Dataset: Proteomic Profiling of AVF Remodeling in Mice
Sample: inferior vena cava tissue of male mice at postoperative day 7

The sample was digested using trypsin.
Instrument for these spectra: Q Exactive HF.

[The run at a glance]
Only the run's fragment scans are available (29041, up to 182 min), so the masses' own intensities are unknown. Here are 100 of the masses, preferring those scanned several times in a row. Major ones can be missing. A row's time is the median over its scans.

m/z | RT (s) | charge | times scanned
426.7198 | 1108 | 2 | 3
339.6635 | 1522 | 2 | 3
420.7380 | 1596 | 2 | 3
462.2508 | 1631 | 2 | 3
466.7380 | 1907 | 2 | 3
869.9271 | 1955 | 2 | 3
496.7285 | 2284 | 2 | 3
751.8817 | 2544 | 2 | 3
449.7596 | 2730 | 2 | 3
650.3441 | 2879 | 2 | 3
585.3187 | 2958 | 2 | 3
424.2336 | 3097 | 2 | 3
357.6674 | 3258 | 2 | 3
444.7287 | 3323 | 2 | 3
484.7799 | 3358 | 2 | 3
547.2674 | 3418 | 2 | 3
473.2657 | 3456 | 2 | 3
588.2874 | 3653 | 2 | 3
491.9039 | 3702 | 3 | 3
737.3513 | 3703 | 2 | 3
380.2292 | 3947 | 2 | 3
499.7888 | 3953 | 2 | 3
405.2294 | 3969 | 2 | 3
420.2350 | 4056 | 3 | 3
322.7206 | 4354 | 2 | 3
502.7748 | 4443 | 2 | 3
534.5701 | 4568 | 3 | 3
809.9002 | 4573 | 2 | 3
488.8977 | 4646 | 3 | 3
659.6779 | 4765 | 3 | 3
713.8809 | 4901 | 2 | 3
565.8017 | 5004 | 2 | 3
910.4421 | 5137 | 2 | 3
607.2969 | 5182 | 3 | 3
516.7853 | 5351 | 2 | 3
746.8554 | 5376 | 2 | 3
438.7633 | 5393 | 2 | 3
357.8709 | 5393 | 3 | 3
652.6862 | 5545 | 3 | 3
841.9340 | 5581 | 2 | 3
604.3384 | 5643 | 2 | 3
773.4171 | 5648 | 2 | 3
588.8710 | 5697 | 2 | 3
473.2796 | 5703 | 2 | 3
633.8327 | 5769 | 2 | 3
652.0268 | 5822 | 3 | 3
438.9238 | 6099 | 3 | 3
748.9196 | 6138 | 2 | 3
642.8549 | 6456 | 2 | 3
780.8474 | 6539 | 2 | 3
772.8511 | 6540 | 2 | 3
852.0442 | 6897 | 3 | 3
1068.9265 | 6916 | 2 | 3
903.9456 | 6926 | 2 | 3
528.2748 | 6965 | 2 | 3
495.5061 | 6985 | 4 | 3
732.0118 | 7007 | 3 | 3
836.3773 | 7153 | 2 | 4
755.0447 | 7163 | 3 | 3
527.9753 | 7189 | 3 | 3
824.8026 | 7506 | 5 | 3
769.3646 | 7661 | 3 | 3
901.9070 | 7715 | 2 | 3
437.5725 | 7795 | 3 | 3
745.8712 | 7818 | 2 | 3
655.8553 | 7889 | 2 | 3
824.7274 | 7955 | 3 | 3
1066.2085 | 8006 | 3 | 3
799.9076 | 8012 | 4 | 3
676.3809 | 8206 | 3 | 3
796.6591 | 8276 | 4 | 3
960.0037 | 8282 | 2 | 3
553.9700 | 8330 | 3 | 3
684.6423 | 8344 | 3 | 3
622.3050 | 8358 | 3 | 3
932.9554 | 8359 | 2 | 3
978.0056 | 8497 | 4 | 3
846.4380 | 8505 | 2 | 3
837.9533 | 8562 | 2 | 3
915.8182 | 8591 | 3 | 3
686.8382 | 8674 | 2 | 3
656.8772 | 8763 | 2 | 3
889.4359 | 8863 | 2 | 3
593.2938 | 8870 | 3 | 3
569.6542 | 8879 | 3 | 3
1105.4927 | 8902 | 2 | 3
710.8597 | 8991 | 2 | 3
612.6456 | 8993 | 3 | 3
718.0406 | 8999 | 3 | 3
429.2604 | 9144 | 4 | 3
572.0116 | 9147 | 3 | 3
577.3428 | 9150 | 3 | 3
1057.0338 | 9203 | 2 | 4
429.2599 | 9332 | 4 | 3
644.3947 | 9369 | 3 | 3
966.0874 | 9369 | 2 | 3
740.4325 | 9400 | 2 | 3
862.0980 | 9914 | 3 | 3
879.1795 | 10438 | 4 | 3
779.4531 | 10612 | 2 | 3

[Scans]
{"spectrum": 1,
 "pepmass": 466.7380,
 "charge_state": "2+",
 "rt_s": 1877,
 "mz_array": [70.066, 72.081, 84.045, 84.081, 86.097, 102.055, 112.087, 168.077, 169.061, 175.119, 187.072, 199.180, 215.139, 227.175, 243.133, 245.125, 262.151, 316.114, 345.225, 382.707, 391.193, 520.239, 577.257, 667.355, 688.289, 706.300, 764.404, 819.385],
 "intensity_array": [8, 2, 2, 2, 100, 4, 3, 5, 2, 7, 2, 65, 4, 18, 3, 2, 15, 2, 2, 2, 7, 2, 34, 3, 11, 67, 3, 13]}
Peak annotations: y1+ +R = 175.119, y2+ +S = 262.151, y3+ +E = 391.193, y4+ +E = 520.239, y5+ +G = 577.257, y6+ +E = 706.300, y7+ +L = 819.385, b2+ +LL = 227.175, y2-NH3+ = 245.125, y6-H2O+ = 688.289, a2+ = 199.180, int. EG-H2O = 169.061, int. EG = 187.072, int. LE-CO = 215.139, int. LE = 243.133, int. EGE = 316.114, imm E-H2O = 84.045, imm L/I = 86.097, imm E = 102.055, imm R-NH3 = 112.087
Suggested sequence: LLEGEESR
Certainty: confident
Protein: Vimentin (Vim, P20152) (or a close relative)

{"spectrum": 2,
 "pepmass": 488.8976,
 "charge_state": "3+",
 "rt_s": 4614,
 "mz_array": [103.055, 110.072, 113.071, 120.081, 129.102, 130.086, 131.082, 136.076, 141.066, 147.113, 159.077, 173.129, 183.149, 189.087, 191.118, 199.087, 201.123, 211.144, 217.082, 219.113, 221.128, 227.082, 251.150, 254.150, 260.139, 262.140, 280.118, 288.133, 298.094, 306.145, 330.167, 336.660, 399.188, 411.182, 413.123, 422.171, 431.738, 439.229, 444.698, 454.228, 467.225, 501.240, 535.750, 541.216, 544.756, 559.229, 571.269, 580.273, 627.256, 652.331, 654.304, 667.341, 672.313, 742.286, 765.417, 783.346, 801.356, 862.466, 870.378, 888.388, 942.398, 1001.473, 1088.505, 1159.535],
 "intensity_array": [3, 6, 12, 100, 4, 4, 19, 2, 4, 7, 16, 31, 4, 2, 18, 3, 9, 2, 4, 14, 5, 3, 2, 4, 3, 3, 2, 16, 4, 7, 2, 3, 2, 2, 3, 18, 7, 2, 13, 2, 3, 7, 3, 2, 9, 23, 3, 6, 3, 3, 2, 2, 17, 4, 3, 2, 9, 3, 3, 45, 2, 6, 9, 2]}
Peak annotations: y1+ +K = 147.113, y2+ +D = 262.140, y3+ +C[+57.0215] = 422.171, y4+ +H = 559.229, y4++ = 280.118, y5+ +L = 672.313, y5++ = 336.660, y6+ +E = 801.356, y7+ +S = 888.388, y7++ = 444.698, y8+ +L = 1001.473, y8++ = 501.240, y9+ +S = 1088.505, y9++ = 544.756, y10+ +A = 1159.535, y10++ = 580.273, b2+ +GT = 159.077, b3+ +F = 306.145, y1-H2O+ = 129.102, y1-NH3+ = 130.086, y4-H2O+ = 541.216, y5-H2O+ = 654.304, y6-H2O+ = 783.346, y7-H2O+ = 870.378, y9-H2O++ = 535.750, y10-H2O++ = 571.269, b2-H2O+ = 141.066, b3-H2O+ = 288.133, a2+ = 131.082, int. SL-CO = 173.129, int. SE-CO = 189.087, int. FA-CO = 191.118, int. SL = 201.123, int. SE = 217.082, int. FA = 219.113, int. LH = 251.150, int. LSE = 330.167, int. LHC[+57.0215] = 411.182, int. HC[+57.0215]D = 413.123, int. SELH = 467.225, imm H = 110.072, imm F = 120.081
Suggested sequence: GTFASLSELHC[+57.0215]DK
Certainty: confident
Protein: Hemoglobin subunit beta-1 (Hbb-b1, P02088) (or a close relative)

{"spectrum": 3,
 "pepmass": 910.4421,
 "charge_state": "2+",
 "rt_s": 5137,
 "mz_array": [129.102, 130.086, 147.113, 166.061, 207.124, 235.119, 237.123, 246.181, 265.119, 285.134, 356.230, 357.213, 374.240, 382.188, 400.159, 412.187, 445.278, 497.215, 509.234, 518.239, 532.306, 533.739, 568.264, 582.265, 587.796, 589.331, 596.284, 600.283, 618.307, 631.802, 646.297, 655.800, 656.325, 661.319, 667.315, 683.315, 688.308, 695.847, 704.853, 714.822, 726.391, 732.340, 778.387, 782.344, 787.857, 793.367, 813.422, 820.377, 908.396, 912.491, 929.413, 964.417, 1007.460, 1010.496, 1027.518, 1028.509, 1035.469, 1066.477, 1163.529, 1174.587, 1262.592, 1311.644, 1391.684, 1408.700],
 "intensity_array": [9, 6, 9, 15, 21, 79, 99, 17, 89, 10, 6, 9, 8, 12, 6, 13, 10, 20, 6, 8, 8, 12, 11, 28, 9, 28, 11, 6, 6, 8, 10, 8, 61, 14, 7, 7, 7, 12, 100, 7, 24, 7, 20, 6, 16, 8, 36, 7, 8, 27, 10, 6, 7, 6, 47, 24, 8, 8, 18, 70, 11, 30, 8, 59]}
Peak annotations: y1+ +K = 147.113, y2+ +V = 246.181, y3+ +Q = 374.240, y4+ +A = 445.278, y5+ +S = 532.306, y6+ +G = 589.331, y7+ +H = 726.391, y8+ +S = 813.422, y9+ +V = 912.491, y10+ +D = 1027.518, y11+ +F = 1174.587, y11++ = 587.796, y12+ +H = 1311.644, y12++ = 656.325, y13+ +P = 1408.700, y13++ = 704.853, y14++ +F = 778.387, b2+ +TY = 265.119, b3+ +F = 412.187, b4+ +P = 509.234, b5+ +H = 646.297, b6+ +F = 793.367, b7+ +D = 908.396, b8+ +V = 1007.460, b12++ = 688.308, b14++ +AQ = 787.857, y1-H2O+ = 129.102, y1-NH3+ = 130.086, y3-H2O+ = 356.230, y3-NH3+ = 357.213, y10-NH3+ = 1010.496, y13-NH3+ = 1391.684, y13-H2O++ = 695.847, b13-H2O++ = 714.822, a2+ = 237.123, a5+ = 618.307, int. PH-CO = 207.124, int. PH = 235.119, int. HF = 285.134, int. FPH = 382.188, int. HFD = 400.159, int. PHFD = 497.215, int. PHFDV = 596.284, int. PHFDVS = 683.315
Suggested sequence: TYFPHFDVSHGSAQVK
Certainty: confident
Protein: Hemoglobin subunit alpha (Hba, P01942) (or a close relative)

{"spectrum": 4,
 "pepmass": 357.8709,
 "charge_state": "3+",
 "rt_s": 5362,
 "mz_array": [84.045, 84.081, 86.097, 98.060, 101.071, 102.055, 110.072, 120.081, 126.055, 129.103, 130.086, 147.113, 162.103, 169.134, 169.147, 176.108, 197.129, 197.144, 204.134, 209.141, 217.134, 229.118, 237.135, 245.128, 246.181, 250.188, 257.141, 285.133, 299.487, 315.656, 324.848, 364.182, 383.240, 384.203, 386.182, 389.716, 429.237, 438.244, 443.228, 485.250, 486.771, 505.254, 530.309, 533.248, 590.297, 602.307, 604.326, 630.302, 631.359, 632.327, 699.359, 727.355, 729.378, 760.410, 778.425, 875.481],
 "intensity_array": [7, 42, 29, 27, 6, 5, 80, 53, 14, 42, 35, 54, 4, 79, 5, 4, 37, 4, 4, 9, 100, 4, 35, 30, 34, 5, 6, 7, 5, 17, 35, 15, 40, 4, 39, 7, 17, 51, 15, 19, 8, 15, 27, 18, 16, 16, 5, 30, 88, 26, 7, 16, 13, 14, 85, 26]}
Peak annotations: y1+ +K = 147.113, y2+ +V = 246.181, y3+ +H = 383.240, y4+ +F = 530.309, y5+ +T = 631.359, y6+ +F = 778.425, y6++ = 389.716, y7+ +P = 875.481, y7++ = 438.244, y8++ +P = 486.771, y8+++ = 324.848, b2+ +VP = 197.129, y1-H2O+ = 129.103, y1-NH3+ = 130.086, y6-H2O+ = 760.410, y7-H2O++ = 429.237, a2+ = 169.134, int. HV-CO = 209.141, int. PF-CO = 217.134, int. HV = 237.135, int. PF = 245.128, int. FH-CO = 257.141, int. FH = 285.133, int. FHV = 384.203, int. TFH = 386.182, int. PPFT = 443.228, int. TFHV = 485.250, int. FTFH = 533.248, int. PPFTF = 590.297, int. PFTFH = 630.302, int. PPFTFH = 727.355, imm K-NH3 = 84.081, imm H = 110.072, imm F = 120.081
Suggested sequence: VPPFTFHVK
Certainty: confident
Protein: Caveolae-associated protein 1 (Cavin1, O54724)

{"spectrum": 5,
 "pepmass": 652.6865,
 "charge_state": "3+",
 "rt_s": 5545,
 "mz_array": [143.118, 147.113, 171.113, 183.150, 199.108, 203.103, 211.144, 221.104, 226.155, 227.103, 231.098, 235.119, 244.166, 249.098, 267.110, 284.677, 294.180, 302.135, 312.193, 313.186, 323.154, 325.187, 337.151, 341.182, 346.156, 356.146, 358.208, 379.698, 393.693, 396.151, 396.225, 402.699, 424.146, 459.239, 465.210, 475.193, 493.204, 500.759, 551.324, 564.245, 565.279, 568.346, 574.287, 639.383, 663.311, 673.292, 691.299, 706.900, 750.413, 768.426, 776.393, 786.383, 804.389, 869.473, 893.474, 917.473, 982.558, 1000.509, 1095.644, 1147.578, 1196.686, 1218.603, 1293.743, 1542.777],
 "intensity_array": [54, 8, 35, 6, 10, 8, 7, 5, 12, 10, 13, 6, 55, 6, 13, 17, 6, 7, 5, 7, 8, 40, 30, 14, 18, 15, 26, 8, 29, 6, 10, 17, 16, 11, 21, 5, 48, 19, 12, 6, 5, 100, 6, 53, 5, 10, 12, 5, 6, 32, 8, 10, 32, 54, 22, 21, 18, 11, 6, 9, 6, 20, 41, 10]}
Peak annotations: y1+ +K = 147.113, y2+ +P = 244.166, y3+ +N = 358.208, y5+ +PL = 568.346, y5++ = 284.677, y6+ +A = 639.383, y7+ +E = 768.426, y8+ +T = 869.473, y9+ +L = 982.558, y10+ +L = 1095.644, y11+ +T = 1196.686, y12+ +P = 1293.743, y16++ = 893.474, b2+ +VA = 171.113, b6+ = 663.311, y2-H2O+ = 226.155, y3-NH3+ = 341.182, y5-NH3+ = 551.324, y7-H2O+ = 750.413, y13-H2O++ = 706.900, b6-H2O++ = 323.154, a2+ = 143.118, int. PL-CO = 183.150, int. PT = 199.108, int. TE-CO = 203.103, int. PL = 211.144, int. PE = 227.103, int. TE = 231.098, int. HP = 235.119, int. EH-H2O = 249.098, int. EH = 267.110, int. PTL-H2O = 294.180, int. TEA = 302.135, int. PTL = 312.193, int. PLN = 325.187, int. PEE = 356.146, int. EEH = 396.151, int. APLN = 396.225, int. EHPT = 465.210, int. PEEH = 493.204
Suggested sequence: VAPEEHPTLLTEAPLNPK
Certainty: confident
Protein: Actin, aortic smooth muscle (Acta2, P62737) (or a close relative)

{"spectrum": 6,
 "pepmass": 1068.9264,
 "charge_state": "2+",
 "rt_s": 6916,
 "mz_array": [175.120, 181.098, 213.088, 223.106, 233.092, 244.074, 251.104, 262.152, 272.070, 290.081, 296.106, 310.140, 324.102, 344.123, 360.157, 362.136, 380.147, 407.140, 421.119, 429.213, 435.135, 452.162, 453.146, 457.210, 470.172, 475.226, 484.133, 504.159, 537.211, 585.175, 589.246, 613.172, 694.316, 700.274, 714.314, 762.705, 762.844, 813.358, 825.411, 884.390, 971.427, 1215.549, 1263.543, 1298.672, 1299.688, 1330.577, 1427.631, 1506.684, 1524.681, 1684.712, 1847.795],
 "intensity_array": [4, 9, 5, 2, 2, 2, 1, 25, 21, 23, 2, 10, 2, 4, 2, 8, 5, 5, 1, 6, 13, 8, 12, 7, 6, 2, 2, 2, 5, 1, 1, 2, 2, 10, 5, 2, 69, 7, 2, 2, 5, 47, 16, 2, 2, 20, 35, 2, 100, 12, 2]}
Peak annotations: y1+ +R = 175.120, y2+ +S = 262.152, y4+ +C[+57.0215]D = 537.211, y5+ +Y = 700.274, y6+ +L = 813.358, y7+ +A = 884.390, y8+ +S = 971.427, y10+ +FP = 1215.549, y11+ +D = 1330.577, y12+ +P = 1427.631, y12++ = 714.314, y13+ +P = 1524.681, y13++ = 762.844, y14+ +C[+57.0215] = 1684.712, b2+ +EC[+57.0215] = 290.081, b3+ +Y = 453.146, b4+ +C[+57.0215] = 613.172, y13-H2O+ = 1506.684, b2-H2O+ = 272.070, b3-H2O+ = 435.135, int. PD = 213.088, int. C[+57.0215]Y-CO = 296.106, int. PPD = 310.140, int. C[+57.0215]Y = 324.102, int. PDF = 360.157, int. PPDF = 457.210, int. C[+57.0215]PPD = 470.172, int. C[+57.0215]YC[+57.0215] = 484.133
Suggested sequence: EC[+57.0215]YC[+57.0215]PPDFPSALYC[+57.0215]DSR
Certainty: confident
Protein: Prolargin (Prelp, Q9JK53)

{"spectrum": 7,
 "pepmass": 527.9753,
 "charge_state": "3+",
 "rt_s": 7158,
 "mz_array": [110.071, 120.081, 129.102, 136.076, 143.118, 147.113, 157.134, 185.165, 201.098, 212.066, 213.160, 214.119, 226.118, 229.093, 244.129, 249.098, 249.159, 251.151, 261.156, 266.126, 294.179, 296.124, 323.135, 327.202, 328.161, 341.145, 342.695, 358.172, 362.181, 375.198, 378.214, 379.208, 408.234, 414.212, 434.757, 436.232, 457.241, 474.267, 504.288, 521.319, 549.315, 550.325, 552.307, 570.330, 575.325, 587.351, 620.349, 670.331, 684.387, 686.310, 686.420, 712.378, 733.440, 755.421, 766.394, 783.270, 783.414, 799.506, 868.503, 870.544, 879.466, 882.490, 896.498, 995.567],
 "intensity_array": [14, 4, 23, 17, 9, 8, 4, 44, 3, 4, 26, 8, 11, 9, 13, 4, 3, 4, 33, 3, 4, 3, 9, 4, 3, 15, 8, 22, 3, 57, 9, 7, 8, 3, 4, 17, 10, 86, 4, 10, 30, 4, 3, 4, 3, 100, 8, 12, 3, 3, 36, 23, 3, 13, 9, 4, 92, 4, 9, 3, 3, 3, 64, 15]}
Peak annotations: y1+ +K = 147.113, y2+ +N = 261.156, y3+ +N = 375.198, y4+ +V = 474.267, y5+ +L = 587.351, y5++ = 294.179, y6+ +V = 686.420, y7+ +L = 799.506, y8+ +A = 870.544, b4+ = 436.232, b5+ +L = 549.315, b6+ +Y = 712.378, b7+ +A = 783.414, b8+ +L = 896.498, b9+ +V = 995.567, y1-H2O+ = 129.102, y2-NH3+ = 244.129, y3-NH3+ = 358.172, y4-NH3+ = 457.241, y5-NH3+ = 570.330, b7-NH3+ = 766.394, b8-NH3+ = 879.466, a2+ = 143.118, a4+ = 408.234, a5+ = 521.319, a6+ = 684.387, a7+ = 755.421, a8+ = 868.503, int. LV-CO = 185.165, int. NN-CO = 201.098, int. LV = 213.160, int. VN = 214.119, int. NN = 229.093, int. HL = 251.151, int. QH = 266.126, int. LVN = 327.202, int. VNN = 328.161, int. LQH = 379.208, int. HLY = 414.212, imm H = 110.071, imm Y = 136.076
Suggested sequence: GLQHLYALVLVNNK
Certainty: confident
Protein: Biglycan (Bgn, P28653)

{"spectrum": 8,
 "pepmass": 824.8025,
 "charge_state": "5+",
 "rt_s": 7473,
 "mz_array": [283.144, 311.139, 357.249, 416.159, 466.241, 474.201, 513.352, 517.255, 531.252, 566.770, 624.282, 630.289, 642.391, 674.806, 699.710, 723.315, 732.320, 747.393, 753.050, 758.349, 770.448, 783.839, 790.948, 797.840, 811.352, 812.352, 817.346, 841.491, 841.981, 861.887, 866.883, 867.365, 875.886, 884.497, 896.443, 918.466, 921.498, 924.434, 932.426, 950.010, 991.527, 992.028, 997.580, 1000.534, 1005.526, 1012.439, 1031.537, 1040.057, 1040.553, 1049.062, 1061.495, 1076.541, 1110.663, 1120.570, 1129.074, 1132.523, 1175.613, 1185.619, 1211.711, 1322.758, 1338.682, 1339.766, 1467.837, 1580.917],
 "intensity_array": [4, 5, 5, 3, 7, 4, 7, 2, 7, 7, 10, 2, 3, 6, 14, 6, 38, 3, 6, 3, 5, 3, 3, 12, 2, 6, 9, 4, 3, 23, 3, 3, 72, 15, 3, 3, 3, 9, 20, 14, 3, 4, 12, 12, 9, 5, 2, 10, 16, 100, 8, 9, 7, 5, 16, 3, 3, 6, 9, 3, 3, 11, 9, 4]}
Peak annotations: y3+ +PIK = 357.249, y4+ +R = 513.352, y5+ +E = 642.391, y6+ +Q = 770.448, y7+ +N = 884.497, y8+ +L = 997.580, y9+ +L = 1110.663, y10+ +T = 1211.711, y11+ +Q = 1339.766, y12+ +Q = 1467.837, y13+ +L = 1580.917, y14++ +T = 841.491, y15++ +C[+57.0215] = 921.498, y16++ +G = 950.010, y17++ +T = 1000.534, y18++ +P = 1049.062, y18+++ = 699.710, y19++ +C[+57.0215] = 1129.074, y19+++ = 753.050, y20++ +L = 1185.619, b4+ = 466.241, b8+ = 811.352, b9+ +L = 924.434, b10+ +H = 1061.495, b10++ = 531.252, b11+ +A = 1132.523, b11++ = 566.770, b12++ +D = 624.282, b13++ +T = 674.806, b14++ +D = 732.320, b15++ +M = 797.840, b17++ +GV = 875.886, b18++ +L = 932.426, b19++ +C[+57.0215] = 1012.439, y17-H2O++ = 991.527, y17-NH3++ = 992.028, y18-H2O++ = 1040.057, y18-NH3++ = 1040.553, y19-NH3++ = 1120.570, b14-H2O++ = 723.315, b16-H2O++ = 817.346, b17-H2O++ = 866.883, b17-NH3++ = 867.365, a9+ = 896.443, int. C[+57.0215]PTG = 416.159, int. PTGC[+57.0215]TL = 630.289
Suggested sequence: RPPDAGGC[+57.0215]LHADTDMGVLC[+57.0215]PTGC[+57.0215]TLQQTLLNQERPIK
Certainty: confident
Protein: Fibrinogen beta chain (Fgb, Q8K0E8)

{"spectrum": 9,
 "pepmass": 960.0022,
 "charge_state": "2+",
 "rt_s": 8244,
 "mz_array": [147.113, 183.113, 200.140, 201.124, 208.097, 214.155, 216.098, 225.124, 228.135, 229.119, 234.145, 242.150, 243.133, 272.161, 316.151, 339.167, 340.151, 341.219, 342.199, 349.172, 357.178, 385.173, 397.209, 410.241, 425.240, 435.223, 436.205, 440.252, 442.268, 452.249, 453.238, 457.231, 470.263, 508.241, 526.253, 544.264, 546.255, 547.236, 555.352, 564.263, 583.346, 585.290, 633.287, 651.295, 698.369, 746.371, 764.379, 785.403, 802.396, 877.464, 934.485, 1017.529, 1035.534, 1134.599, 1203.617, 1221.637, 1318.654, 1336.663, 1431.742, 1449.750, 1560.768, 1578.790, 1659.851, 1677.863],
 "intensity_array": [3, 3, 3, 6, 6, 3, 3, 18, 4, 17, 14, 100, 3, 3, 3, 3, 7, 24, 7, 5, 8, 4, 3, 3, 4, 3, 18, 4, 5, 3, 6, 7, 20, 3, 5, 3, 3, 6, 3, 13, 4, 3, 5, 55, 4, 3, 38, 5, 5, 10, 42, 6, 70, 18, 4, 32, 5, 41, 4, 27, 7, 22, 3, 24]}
Peak annotations: y1+ +K = 147.113, y2+ +S = 234.145, y3+ +D = 349.172, y4+ +S = 436.205, y5+ +Q = 564.263, y6+ +S = 651.295, y7+ +L = 764.379, y8+ +L = 877.464, y9+ +G = 934.485, y10+ +T = 1035.534, y11+ +V = 1134.599, y12+ +S = 1221.637, y13+ +D = 1336.663, y14+ +L = 1449.750, y15+ +E = 1578.790, y16+ +V = 1677.863, b2+ +LQ = 242.150, b3+ +V = 341.219, b4+ +E = 470.263, b5+ +L = 583.346, b6+ +D = 698.369, b7+ +S = 785.403, y5-H2O+ = 546.255, y5-NH3+ = 547.236, y6-H2O+ = 633.287, y7-H2O+ = 746.371, y10-H2O+ = 1017.529, y12-H2O+ = 1203.617, y13-H2O+ = 1318.654, y14-H2O+ = 1431.742, y15-H2O+ = 1560.768, y16-H2O+ = 1659.851, b2-NH3+ = 225.124, b4-H2O+ = 452.249, b4-NH3+ = 453.238, a2+ = 214.155, a4+ = 442.268, a5+ = 555.352, int. VT-H2O = 183.113, int. QV-CO = 200.140, int. VT = 201.124, int. SQ = 216.098, int. QV = 228.135, int. VE = 229.119, int. EL = 243.133, int. TGL = 272.161, int. LDS = 316.151, int. QVE-H2O = 339.167, int. QVE = 357.178, int. VELD = 457.231
Suggested sequence: LQVELDSVTGLLSQSDSK
Certainty: confident
Protein: Myosin-9 (Myh9, Q8VDD5)

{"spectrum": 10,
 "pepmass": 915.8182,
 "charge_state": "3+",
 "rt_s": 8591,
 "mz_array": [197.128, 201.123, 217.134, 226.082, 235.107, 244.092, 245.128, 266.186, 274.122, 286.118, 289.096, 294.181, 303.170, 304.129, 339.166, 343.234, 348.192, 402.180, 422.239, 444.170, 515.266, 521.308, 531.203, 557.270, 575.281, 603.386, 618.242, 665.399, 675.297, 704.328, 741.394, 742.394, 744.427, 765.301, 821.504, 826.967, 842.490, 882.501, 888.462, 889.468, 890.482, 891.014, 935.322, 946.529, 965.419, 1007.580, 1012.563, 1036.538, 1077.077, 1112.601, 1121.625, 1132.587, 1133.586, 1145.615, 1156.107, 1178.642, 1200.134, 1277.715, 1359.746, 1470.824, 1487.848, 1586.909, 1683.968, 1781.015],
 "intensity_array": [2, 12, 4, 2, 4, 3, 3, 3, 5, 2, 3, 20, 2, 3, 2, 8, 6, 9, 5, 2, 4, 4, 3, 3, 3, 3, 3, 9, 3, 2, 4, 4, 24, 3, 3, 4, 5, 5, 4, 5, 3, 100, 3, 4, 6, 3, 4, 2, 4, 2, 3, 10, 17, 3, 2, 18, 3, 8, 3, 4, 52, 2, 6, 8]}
Peak annotations: y3+ +PVK = 343.234, y6+ +PPQ = 665.399, y7+ +R = 821.504, y8+ +W = 1007.580, y9+ +N = 1121.625, y10+ +G = 1178.642, y11+ +V = 1277.715, y13+ +PL = 1487.848, y13++ = 744.427, y14+ +V = 1586.909, y15+ +P = 1683.968, y15++ = 842.490, y16+ +P = 1781.015, y16++ = 891.014, y18++ +NE = 1012.563, y19++ +E = 1077.077, y20++ +A = 1112.601, y21++ +S = 1156.107, b2+ +SL = 201.123, b3+ +F = 348.192, b9+ = 965.419, y13-NH3+ = 1470.824, y16-NH3++ = 882.501, y17-H2O++ = 946.529, b6-H2O+ = 575.281, b7-H2O+ = 704.328, int. PV = 197.128, int. EN-H2O = 226.082, int. FS = 235.107, int. EN = 244.092, int. AENE = 444.170, int. PPVPLV = 603.386
Suggested sequence: SLFSSAENEPPVPLVGNWRPPQPVK
Certainty: confident
Protein: Carbonic anhydrase 3 (Ca3, P16015)
Further peaks fit a co-eluting peptide: LC[+57.0215]QLC[+57.0215]PGC[+57.0215]GC[+57.0215]SSTQPFFGYVGAFK (3+, m/z 914.40): b2+ = 274.122, y2+ = 294.181, b3+ = 402.180, y4+ = 422.239, b4+ = 515.266, y5+ = 521.308, b5+ = 675.297, y7+ = 741.394, y8+ = 888.462, y10+ = 1132.587

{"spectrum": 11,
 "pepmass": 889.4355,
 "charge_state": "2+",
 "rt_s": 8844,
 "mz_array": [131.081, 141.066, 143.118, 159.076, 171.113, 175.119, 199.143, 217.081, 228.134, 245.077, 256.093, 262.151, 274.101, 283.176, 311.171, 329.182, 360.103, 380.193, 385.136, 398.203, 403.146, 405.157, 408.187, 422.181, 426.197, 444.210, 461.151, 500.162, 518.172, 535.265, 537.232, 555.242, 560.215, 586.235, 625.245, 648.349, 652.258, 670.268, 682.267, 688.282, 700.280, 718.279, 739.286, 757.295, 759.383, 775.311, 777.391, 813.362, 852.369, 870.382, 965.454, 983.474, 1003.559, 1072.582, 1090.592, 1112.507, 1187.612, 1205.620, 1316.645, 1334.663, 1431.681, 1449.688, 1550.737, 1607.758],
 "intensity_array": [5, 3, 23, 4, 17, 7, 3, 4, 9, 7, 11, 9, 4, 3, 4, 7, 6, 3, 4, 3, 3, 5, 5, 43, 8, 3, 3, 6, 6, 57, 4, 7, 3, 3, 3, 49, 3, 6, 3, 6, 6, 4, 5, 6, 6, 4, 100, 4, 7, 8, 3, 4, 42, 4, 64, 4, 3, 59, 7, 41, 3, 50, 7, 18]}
Peak annotations: y1+ +R = 175.119, y2+ +S = 262.151, y3+ +C[+57.0215] = 422.181, y4+ +I = 535.265, y5+ +I = 648.349, y6+ +E = 777.391, y8+ +LI = 1003.559, y9+ +S = 1090.592, y10+ +D = 1205.620, y11+ +E = 1334.663, y12+ +D = 1449.688, y13+ +T = 1550.737, y14+ +G = 1607.758, b2+ +GL = 171.113, b3+ +G = 228.134, b4+ +T = 329.182, b5+ +D = 444.210, b7+ +ED = 688.282, b8+ +S = 775.311, y3-NH3+ = 405.157, y6-H2O+ = 759.383, y9-H2O+ = 1072.582, y10-H2O+ = 1187.612, y11-H2O+ = 1316.645, y12-H2O+ = 1431.681, b4-H2O+ = 311.171, b5-H2O+ = 426.197, b6-H2O+ = 555.242, b7-H2O+ = 670.268, b8-H2O+ = 757.295, b9-H2O+ = 870.382, b10-H2O+ = 983.474, b11-H2O+ = 1112.507, a2+ = 143.118, int. GT-CO = 131.081, int. GT-H2O = 141.066, int. GT = 159.076, int. TD = 217.081, int. DE = 245.077, int. GTD-H2O = 256.093, int. GTD = 274.101, int. DED = 360.103, int. GTDE = 403.146, int. TDED = 461.151
Suggested sequence: GLGTDEDSLIEIIC[+57.0215]SR
Certainty: confident
Protein: Annexin A2 (Anxa2, P07356)

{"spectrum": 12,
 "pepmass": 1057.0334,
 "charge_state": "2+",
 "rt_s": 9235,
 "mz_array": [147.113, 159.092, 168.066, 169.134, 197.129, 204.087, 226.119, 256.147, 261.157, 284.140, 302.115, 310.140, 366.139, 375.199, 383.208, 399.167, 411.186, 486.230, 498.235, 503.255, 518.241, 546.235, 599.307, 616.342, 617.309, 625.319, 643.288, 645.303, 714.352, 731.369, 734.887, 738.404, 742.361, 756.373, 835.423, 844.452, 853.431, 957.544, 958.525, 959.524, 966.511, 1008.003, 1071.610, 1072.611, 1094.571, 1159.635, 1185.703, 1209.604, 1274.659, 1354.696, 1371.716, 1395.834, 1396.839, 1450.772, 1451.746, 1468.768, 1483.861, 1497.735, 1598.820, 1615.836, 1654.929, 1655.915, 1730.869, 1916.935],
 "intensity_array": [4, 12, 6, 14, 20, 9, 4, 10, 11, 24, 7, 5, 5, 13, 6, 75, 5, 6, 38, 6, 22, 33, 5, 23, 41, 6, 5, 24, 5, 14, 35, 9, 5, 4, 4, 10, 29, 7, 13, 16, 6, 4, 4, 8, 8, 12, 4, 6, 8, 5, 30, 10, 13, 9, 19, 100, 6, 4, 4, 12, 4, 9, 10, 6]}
Peak annotations: y1+ +K = 147.113, y2+ +N = 261.157, y3+ +N = 375.199, y4+ +Q = 503.255, y5+ +L = 616.342, y6+ +D = 731.369, y7+ +L = 844.452, y8+ +L = 957.544, y10+ +TT = 1159.635, y11+ +D = 1274.659, y12+ +P = 1371.716, y13+ +P = 1468.768, y13++ = 734.887, y14+ +F = 1615.836, y15+ +D = 1730.869, y16+ +W = 1916.935, b2+ +VP = 197.129, b3+ +W = 383.208, b4+ +D = 498.235, b5+ +F = 645.303, b6+ +P = 742.361, b13+ = 1497.735, y4-NH3+ = 486.230, y12-NH3+ = 1354.696, y13-NH3+ = 1451.746, y14-NH3+ = 1598.820, a2+ = 169.134, a5+ = 617.309, int. PW-CO = 256.147, int. PW = 284.140, int. WD = 302.115, int. PPD = 310.140, int. PWD = 399.167, int. PPDT = 411.186, int. PWDF = 546.235, int. PPDTTL = 625.319, int. PWDFP = 643.288, imm W = 159.092
Suggested sequence: VPWDFPPDTTLLDLQNNK
Certainty: confident
Protein: Decorin (Dcn, P28654)

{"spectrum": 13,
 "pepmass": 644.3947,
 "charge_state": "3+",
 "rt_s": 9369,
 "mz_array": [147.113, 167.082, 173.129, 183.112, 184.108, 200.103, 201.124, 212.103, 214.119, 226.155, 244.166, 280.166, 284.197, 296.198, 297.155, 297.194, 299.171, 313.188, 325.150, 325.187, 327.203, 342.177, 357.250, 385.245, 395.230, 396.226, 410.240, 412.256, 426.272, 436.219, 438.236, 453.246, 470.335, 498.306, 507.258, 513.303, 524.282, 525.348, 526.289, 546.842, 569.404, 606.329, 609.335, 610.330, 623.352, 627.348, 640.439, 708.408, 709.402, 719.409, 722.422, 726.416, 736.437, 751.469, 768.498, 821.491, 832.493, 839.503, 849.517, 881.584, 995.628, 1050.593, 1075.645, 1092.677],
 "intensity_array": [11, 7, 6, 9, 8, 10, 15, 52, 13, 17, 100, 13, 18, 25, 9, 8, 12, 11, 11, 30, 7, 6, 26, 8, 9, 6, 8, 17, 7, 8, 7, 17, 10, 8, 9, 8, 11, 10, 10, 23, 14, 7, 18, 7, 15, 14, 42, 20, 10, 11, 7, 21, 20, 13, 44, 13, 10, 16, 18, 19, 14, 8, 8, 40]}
Peak annotations: y1+ +K = 147.113, y2+ +P = 244.166, y3+ +L = 357.250, y4+ +L = 470.335, y5+ +V = 569.404, y6+ +A = 640.439, y7+ +Q = 768.498, y8+ +I = 881.584, y9+ +N = 995.628, y10+ +P = 1092.677, y10++ = 546.842, b2+ +VT = 201.124, b4+ +IA = 385.245, b5+ +Q = 513.303, b7+ +GG = 627.348, b8+ +V = 726.416, b9+ +L = 839.503, b11+ +PN = 1050.593, y2-H2O+ = 226.155, y7-NH3+ = 751.469, y10-NH3+ = 1075.645, b2-H2O+ = 183.112, b3-H2O+ = 296.198, b7-H2O+ = 609.335, b8-H2O+ = 708.408, b9-H2O+ = 821.491, a2+ = 173.129, int. PN-CO = 184.108, int. AQ = 200.103, int. PN = 212.103, int. GGV = 214.119, int. AVL = 284.197, int. QAV = 299.171, int. IAQ = 313.188, int. LPN = 325.187, int. GGVL = 327.203, int. QGGV = 342.177, int. IQAV = 412.256, int. PNIQ = 453.246, int. PNIQA = 524.282, int. PNIQAV = 623.352
Suggested sequence: VTIAQGGVLPNIQAVLLPK
Certainty: confident
Protein: Histone H2A type 1-B (H2ac4, C0HKE1) (or a close relative)

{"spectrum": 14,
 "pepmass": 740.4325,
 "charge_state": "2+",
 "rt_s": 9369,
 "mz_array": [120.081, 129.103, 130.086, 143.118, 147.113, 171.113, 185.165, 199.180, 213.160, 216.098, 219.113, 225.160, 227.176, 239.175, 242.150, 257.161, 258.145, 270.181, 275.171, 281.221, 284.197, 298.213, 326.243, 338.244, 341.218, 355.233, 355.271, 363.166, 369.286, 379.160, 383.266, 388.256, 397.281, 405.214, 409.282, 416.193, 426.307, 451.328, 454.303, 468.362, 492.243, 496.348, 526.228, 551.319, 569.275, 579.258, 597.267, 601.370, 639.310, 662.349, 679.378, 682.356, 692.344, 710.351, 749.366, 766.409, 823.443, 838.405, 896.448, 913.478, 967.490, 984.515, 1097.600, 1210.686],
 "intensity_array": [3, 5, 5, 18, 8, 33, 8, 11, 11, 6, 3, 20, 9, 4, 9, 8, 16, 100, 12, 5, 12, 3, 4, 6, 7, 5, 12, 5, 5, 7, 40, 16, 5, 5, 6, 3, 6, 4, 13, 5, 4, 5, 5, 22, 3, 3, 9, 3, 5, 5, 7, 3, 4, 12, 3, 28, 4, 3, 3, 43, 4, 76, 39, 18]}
Peak annotations: y1+ +K = 147.113, y2+ +Q = 275.171, y3+ +L = 388.256, y4+ +Y = 551.319, y5+ +Q = 679.378, y6+ +S = 766.409, y7+ +F = 913.478, y8+ +A = 984.515, y9+ +I = 1097.600, y10+ +L = 1210.686, b2+ +GL = 171.113, b3+ +V = 270.181, b4+ +L = 383.266, b5+ +I = 496.348, y1-H2O+ = 129.103, y1-NH3+ = 130.086, y2-H2O+ = 257.161, y2-NH3+ = 258.145, y5-NH3+ = 662.349, y7-NH3+ = 896.448, y8-NH3+ = 967.490, a2+ = 143.118, a4+ = 355.271, int. LV-CO = 185.165, int. LI-CO = 199.180, int. LV = 213.160, int. SQ = 216.098, int. AF = 219.113, int. LI = 227.176, int. LQ = 242.150, int. LIA = 298.213, int. LVL = 326.243, int. FSQ = 363.166, int. SQY = 379.160, int. VLIA = 397.281, int. QYL = 405.214, int. SQYL = 492.243, int. FSQY = 526.228, imm F = 120.081
Suggested sequence: GLVLIAFSQYLQK
Certainty: confident
Protein: Albumin (Alb, P07724)

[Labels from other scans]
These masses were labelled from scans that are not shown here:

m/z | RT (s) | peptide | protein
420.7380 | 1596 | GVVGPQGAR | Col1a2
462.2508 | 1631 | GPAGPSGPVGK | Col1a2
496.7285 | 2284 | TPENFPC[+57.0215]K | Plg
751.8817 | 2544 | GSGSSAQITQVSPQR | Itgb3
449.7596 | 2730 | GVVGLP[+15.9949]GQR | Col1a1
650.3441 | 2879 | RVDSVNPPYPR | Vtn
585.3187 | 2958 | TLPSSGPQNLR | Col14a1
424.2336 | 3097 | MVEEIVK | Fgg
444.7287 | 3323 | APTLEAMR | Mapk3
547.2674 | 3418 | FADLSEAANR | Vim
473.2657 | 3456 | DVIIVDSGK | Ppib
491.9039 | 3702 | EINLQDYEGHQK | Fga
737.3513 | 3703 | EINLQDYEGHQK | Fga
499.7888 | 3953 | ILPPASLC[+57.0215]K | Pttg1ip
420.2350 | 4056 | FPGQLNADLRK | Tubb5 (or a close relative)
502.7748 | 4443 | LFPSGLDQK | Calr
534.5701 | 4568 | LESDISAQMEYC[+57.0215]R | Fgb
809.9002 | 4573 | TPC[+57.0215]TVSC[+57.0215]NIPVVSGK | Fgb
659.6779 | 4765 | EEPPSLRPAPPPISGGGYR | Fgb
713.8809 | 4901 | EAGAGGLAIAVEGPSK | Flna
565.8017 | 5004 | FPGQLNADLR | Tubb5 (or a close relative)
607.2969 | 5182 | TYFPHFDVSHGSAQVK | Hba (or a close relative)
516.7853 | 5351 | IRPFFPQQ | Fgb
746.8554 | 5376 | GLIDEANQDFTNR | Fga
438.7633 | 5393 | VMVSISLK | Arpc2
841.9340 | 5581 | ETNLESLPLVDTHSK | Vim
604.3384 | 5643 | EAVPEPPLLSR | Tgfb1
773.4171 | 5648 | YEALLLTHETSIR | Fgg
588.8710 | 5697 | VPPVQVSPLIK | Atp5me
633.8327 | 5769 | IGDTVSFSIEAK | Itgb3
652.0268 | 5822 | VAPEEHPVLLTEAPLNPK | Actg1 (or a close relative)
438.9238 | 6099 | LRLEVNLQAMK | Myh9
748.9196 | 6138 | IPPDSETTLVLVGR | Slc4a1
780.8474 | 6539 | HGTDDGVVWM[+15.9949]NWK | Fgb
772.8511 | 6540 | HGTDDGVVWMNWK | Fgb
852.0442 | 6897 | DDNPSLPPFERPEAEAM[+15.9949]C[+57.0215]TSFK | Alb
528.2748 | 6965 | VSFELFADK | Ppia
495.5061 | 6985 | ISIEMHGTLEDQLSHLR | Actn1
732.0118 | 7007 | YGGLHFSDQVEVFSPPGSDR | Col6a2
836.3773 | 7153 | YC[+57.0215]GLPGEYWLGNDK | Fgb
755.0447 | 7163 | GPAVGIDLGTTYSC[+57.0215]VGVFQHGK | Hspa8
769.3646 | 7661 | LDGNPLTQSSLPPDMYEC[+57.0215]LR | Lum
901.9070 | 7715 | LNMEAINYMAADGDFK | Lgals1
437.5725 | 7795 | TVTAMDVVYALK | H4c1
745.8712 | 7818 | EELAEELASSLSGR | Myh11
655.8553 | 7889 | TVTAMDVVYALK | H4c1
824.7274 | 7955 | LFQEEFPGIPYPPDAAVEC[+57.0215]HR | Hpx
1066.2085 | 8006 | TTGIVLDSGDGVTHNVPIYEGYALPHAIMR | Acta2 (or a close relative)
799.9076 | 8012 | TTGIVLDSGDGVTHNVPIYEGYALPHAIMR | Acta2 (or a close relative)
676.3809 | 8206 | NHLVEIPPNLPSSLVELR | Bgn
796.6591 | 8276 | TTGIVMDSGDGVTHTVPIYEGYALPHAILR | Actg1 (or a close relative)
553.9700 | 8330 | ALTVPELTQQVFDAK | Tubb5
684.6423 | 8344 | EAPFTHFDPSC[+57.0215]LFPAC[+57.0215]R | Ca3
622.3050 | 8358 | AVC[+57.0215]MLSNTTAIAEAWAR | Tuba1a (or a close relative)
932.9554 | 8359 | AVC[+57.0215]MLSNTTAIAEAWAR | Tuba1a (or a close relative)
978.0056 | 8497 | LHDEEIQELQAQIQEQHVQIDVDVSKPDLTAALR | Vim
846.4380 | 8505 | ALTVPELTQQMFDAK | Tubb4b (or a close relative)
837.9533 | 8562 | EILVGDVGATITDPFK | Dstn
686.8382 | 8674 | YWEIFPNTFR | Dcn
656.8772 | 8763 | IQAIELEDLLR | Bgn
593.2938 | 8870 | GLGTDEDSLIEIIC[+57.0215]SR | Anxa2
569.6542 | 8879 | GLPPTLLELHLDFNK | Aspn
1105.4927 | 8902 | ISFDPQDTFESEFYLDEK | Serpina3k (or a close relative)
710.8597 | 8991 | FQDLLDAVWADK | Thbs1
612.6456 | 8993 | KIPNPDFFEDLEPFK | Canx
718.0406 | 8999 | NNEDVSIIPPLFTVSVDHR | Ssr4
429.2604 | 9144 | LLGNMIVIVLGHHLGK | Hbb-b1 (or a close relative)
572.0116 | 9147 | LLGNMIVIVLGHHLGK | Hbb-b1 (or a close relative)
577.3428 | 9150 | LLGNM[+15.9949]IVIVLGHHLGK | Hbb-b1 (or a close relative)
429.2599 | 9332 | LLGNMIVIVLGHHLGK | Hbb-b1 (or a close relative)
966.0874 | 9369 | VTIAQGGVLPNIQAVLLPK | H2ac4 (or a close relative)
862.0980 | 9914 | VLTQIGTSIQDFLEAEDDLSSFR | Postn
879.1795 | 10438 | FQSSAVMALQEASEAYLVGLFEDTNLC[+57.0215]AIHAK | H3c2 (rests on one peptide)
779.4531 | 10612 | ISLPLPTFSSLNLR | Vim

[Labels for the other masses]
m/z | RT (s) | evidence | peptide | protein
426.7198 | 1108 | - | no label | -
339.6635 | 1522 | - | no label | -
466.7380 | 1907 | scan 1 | LLEGEESR | Vim (or a close relative)
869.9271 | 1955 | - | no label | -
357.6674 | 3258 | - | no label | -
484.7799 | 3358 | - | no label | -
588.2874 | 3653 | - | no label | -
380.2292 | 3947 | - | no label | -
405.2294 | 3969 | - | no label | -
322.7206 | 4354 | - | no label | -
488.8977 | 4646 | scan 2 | GTFASLSELHC[+57.0215]DK | Hbb-b1 (or a close relative)
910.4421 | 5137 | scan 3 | TYFPHFDVSHGSAQVK | Hba (or a close relative)
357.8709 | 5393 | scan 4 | VPPFTFHVK | Cavin1
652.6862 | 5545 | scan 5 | VAPEEHPTLLTEAPLNPK | Acta2 (or a close relative)
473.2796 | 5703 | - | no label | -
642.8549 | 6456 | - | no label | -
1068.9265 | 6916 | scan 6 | EC[+57.0215]YC[+57.0215]PPDFPSALYC[+57.0215]DSR | Prelp
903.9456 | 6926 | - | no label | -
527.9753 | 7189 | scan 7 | GLQHLYALVLVNNK | Bgn
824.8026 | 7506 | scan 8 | RPPDAGGC[+57.0215]LHADTDMGVLC[+57.0215]PTGC[+57.0215]TLQQTLLNQERPIK | Fgb
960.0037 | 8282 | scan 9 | LQVELDSVTGLLSQSDSK | Myh9
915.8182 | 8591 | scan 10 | SLFSSAENEPPVPLVGNWRPPQPVK | Ca3
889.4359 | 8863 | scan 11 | GLGTDEDSLIEIIC[+57.0215]SR | Anxa2
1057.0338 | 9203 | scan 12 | VPWDFPPDTTLLDLQNNK | Dcn
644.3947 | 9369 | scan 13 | VTIAQGGVLPNIQAVLLPK | H2ac4 (or a close relative)
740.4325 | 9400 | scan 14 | GLVLIAFSQYLQK | Alb

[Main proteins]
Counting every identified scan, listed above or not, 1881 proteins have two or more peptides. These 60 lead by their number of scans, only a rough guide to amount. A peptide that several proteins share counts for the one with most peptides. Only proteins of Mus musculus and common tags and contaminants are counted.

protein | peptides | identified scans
Filamin-A (Flna, Q8BTM8) | 132 | 313
Myosin-9 (Myh9, Q8VDD5) | 123 | 299
Actin, aortic smooth muscle (Acta2, P62737) (or a close relative) | 35 | 263
Fibrinogen beta chain (Fgb, Q8K0E8) | 42 | 262
Vimentin (Vim, P20152) | 47 | 256
Myosin-11 (Myh11, O08638) | 104 | 206
Actin, cytoplasmic 2 (Actg1, P63260) (or a close relative) | 12 | 199
Fibrinogen gamma chain (Fgg, Q8VCM7) | 32 | 194
Plectin (Plec, Q9QXS1) | 160 | 185
Hemoglobin subunit beta-1 (Hbb-b1, P02088) | 23 | 177
Hemoglobin subunit alpha (Hba, P01942) | 22 | 171
Fibronectin (Fn1, P11276) | 87 | 170
Talin-1 (Tln1, P26039) | 103 | 163
Albumin (Alb, P07724) | 42 | 150
Spectrin alpha chain, non-erythrocytic 1 (Sptan1, P16546) | 108 | 147
Fibrinogen alpha chain (Fga, E9PV24) | 33 | 142
Spectrin beta chain, non-erythrocytic 1 (Sptbn1, Q62261) | 97 | 134
Collagen alpha-1(XIV) chain (Col14a1, Q80X19) | 61 | 124
Spectrin alpha chain, erythrocytic 1 (Spta1, P08032) | 84 | 107
Collagen alpha-1(XII) chain (Col12a1, Q60847) | 79 | 102
Vinculin (Vcl, Q64727) | 56 | 102
Alpha-actinin-4 (Actn4, P57780) | 52 | 101
Spectrin beta chain, erythrocytic (Sptb, P15508) | 74 | 98
Basement membrane-specific heparan sulfate proteoglycan core protein (Hspg2, Q05793) | 79 | 97
Collagen alpha-1(I) chain (Col1a1, P11087) | 39 | 92
von Willebrand factor (Vwf, Q8CIZ8) | 63 | 91
Myosin-4 (Myh4, Q5SX39) | 70 | 89
Tubulin beta-5 chain (Tubb5, P99024) | 25 | 87
Collagen alpha-1(VI) chain (Col6a1, Q04857) | 39 | 85
ATP synthase F(1) complex catalytic subunit beta, mitochondrial (Atp5f1b, P56480) | 25 | 84
Integrin alpha-IIb (Itga2b, Q9QUM0) | 36 | 83
Serpin H1 (Serpinh1, P19324) | 20 | 78
Clathrin heavy chain 1 (Cltc, Q68FD5) | 56 | 77
Cytoplasmic dynein 1 heavy chain 1 (Dync1h1, Q9JHU4) | 73 | 75
Biglycan (Bgn, P28653) | 17 | 75
Filamin-B (Flnb, Q80X90) | 66 | 74
Prelamin-A/C (Lmna, P48678) | 41 | 74
Tubulin alpha-1A chain (Tuba1a, P68369) (or a close relative) | 24 | 73
Alpha-actinin-1 (Actn1, Q7TPR4) | 30 | 72
Thrombospondin-1 (Thbs1, P35441) | 40 | 70
Collagen alpha-2(I) chain (Col1a2, Q01149) | 36 | 69
Endoplasmic reticulum chaperone BiP (Hspa5, P20029) | 31 | 69
Annexin A2 (Anxa2, P07356) | 27 | 69
Plasminogen (Plg, P20918) | 41 | 68
AHNAK nucleoprotein (Ahnak, E9Q616) | 53 | 65
Collagen alpha-3(VI) chain (Col6a3, E9PWQ3) | 46 | 62
Integrin beta-3 (Itgb3, O54890) | 34 | 60
Histone H4 (H4c1, P62806) | 13 | 58
Ribosome-binding protein 1 (Rrbp1, Q99PL5) | 41 | 57
Annexin A6 (Anxa6, P14824) | 34 | 57
ATP synthase F(1) complex subunit alpha, mitochondrial (Atp5f1a, Q03265) | 28 | 56
Transitional endoplasmic reticulum ATPase (Vcp, Q01853) | 38 | 55
Protein disulfide-isomerase A3 (Pdia3, P27773) | 27 | 54
Elongation factor 1-alpha 1 (Eef1a1, P10126) | 19 | 54
Tenascin (Tnc, Q80YX1) | 44 | 53
Ankyrin-1 (Ank1, Q02357) | 43 | 53
Endoplasmin (Hsp90b1, P08113) | 29 | 52
Heat shock cognate 71 kDa protein (Hspa8, P63017) | 26 | 52
Complement C3 (C3, P01027) | 46 | 51
Ras GTPase-activating-like protein IQGAP1 (Iqgap1, Q9JKF1) | 44 | 51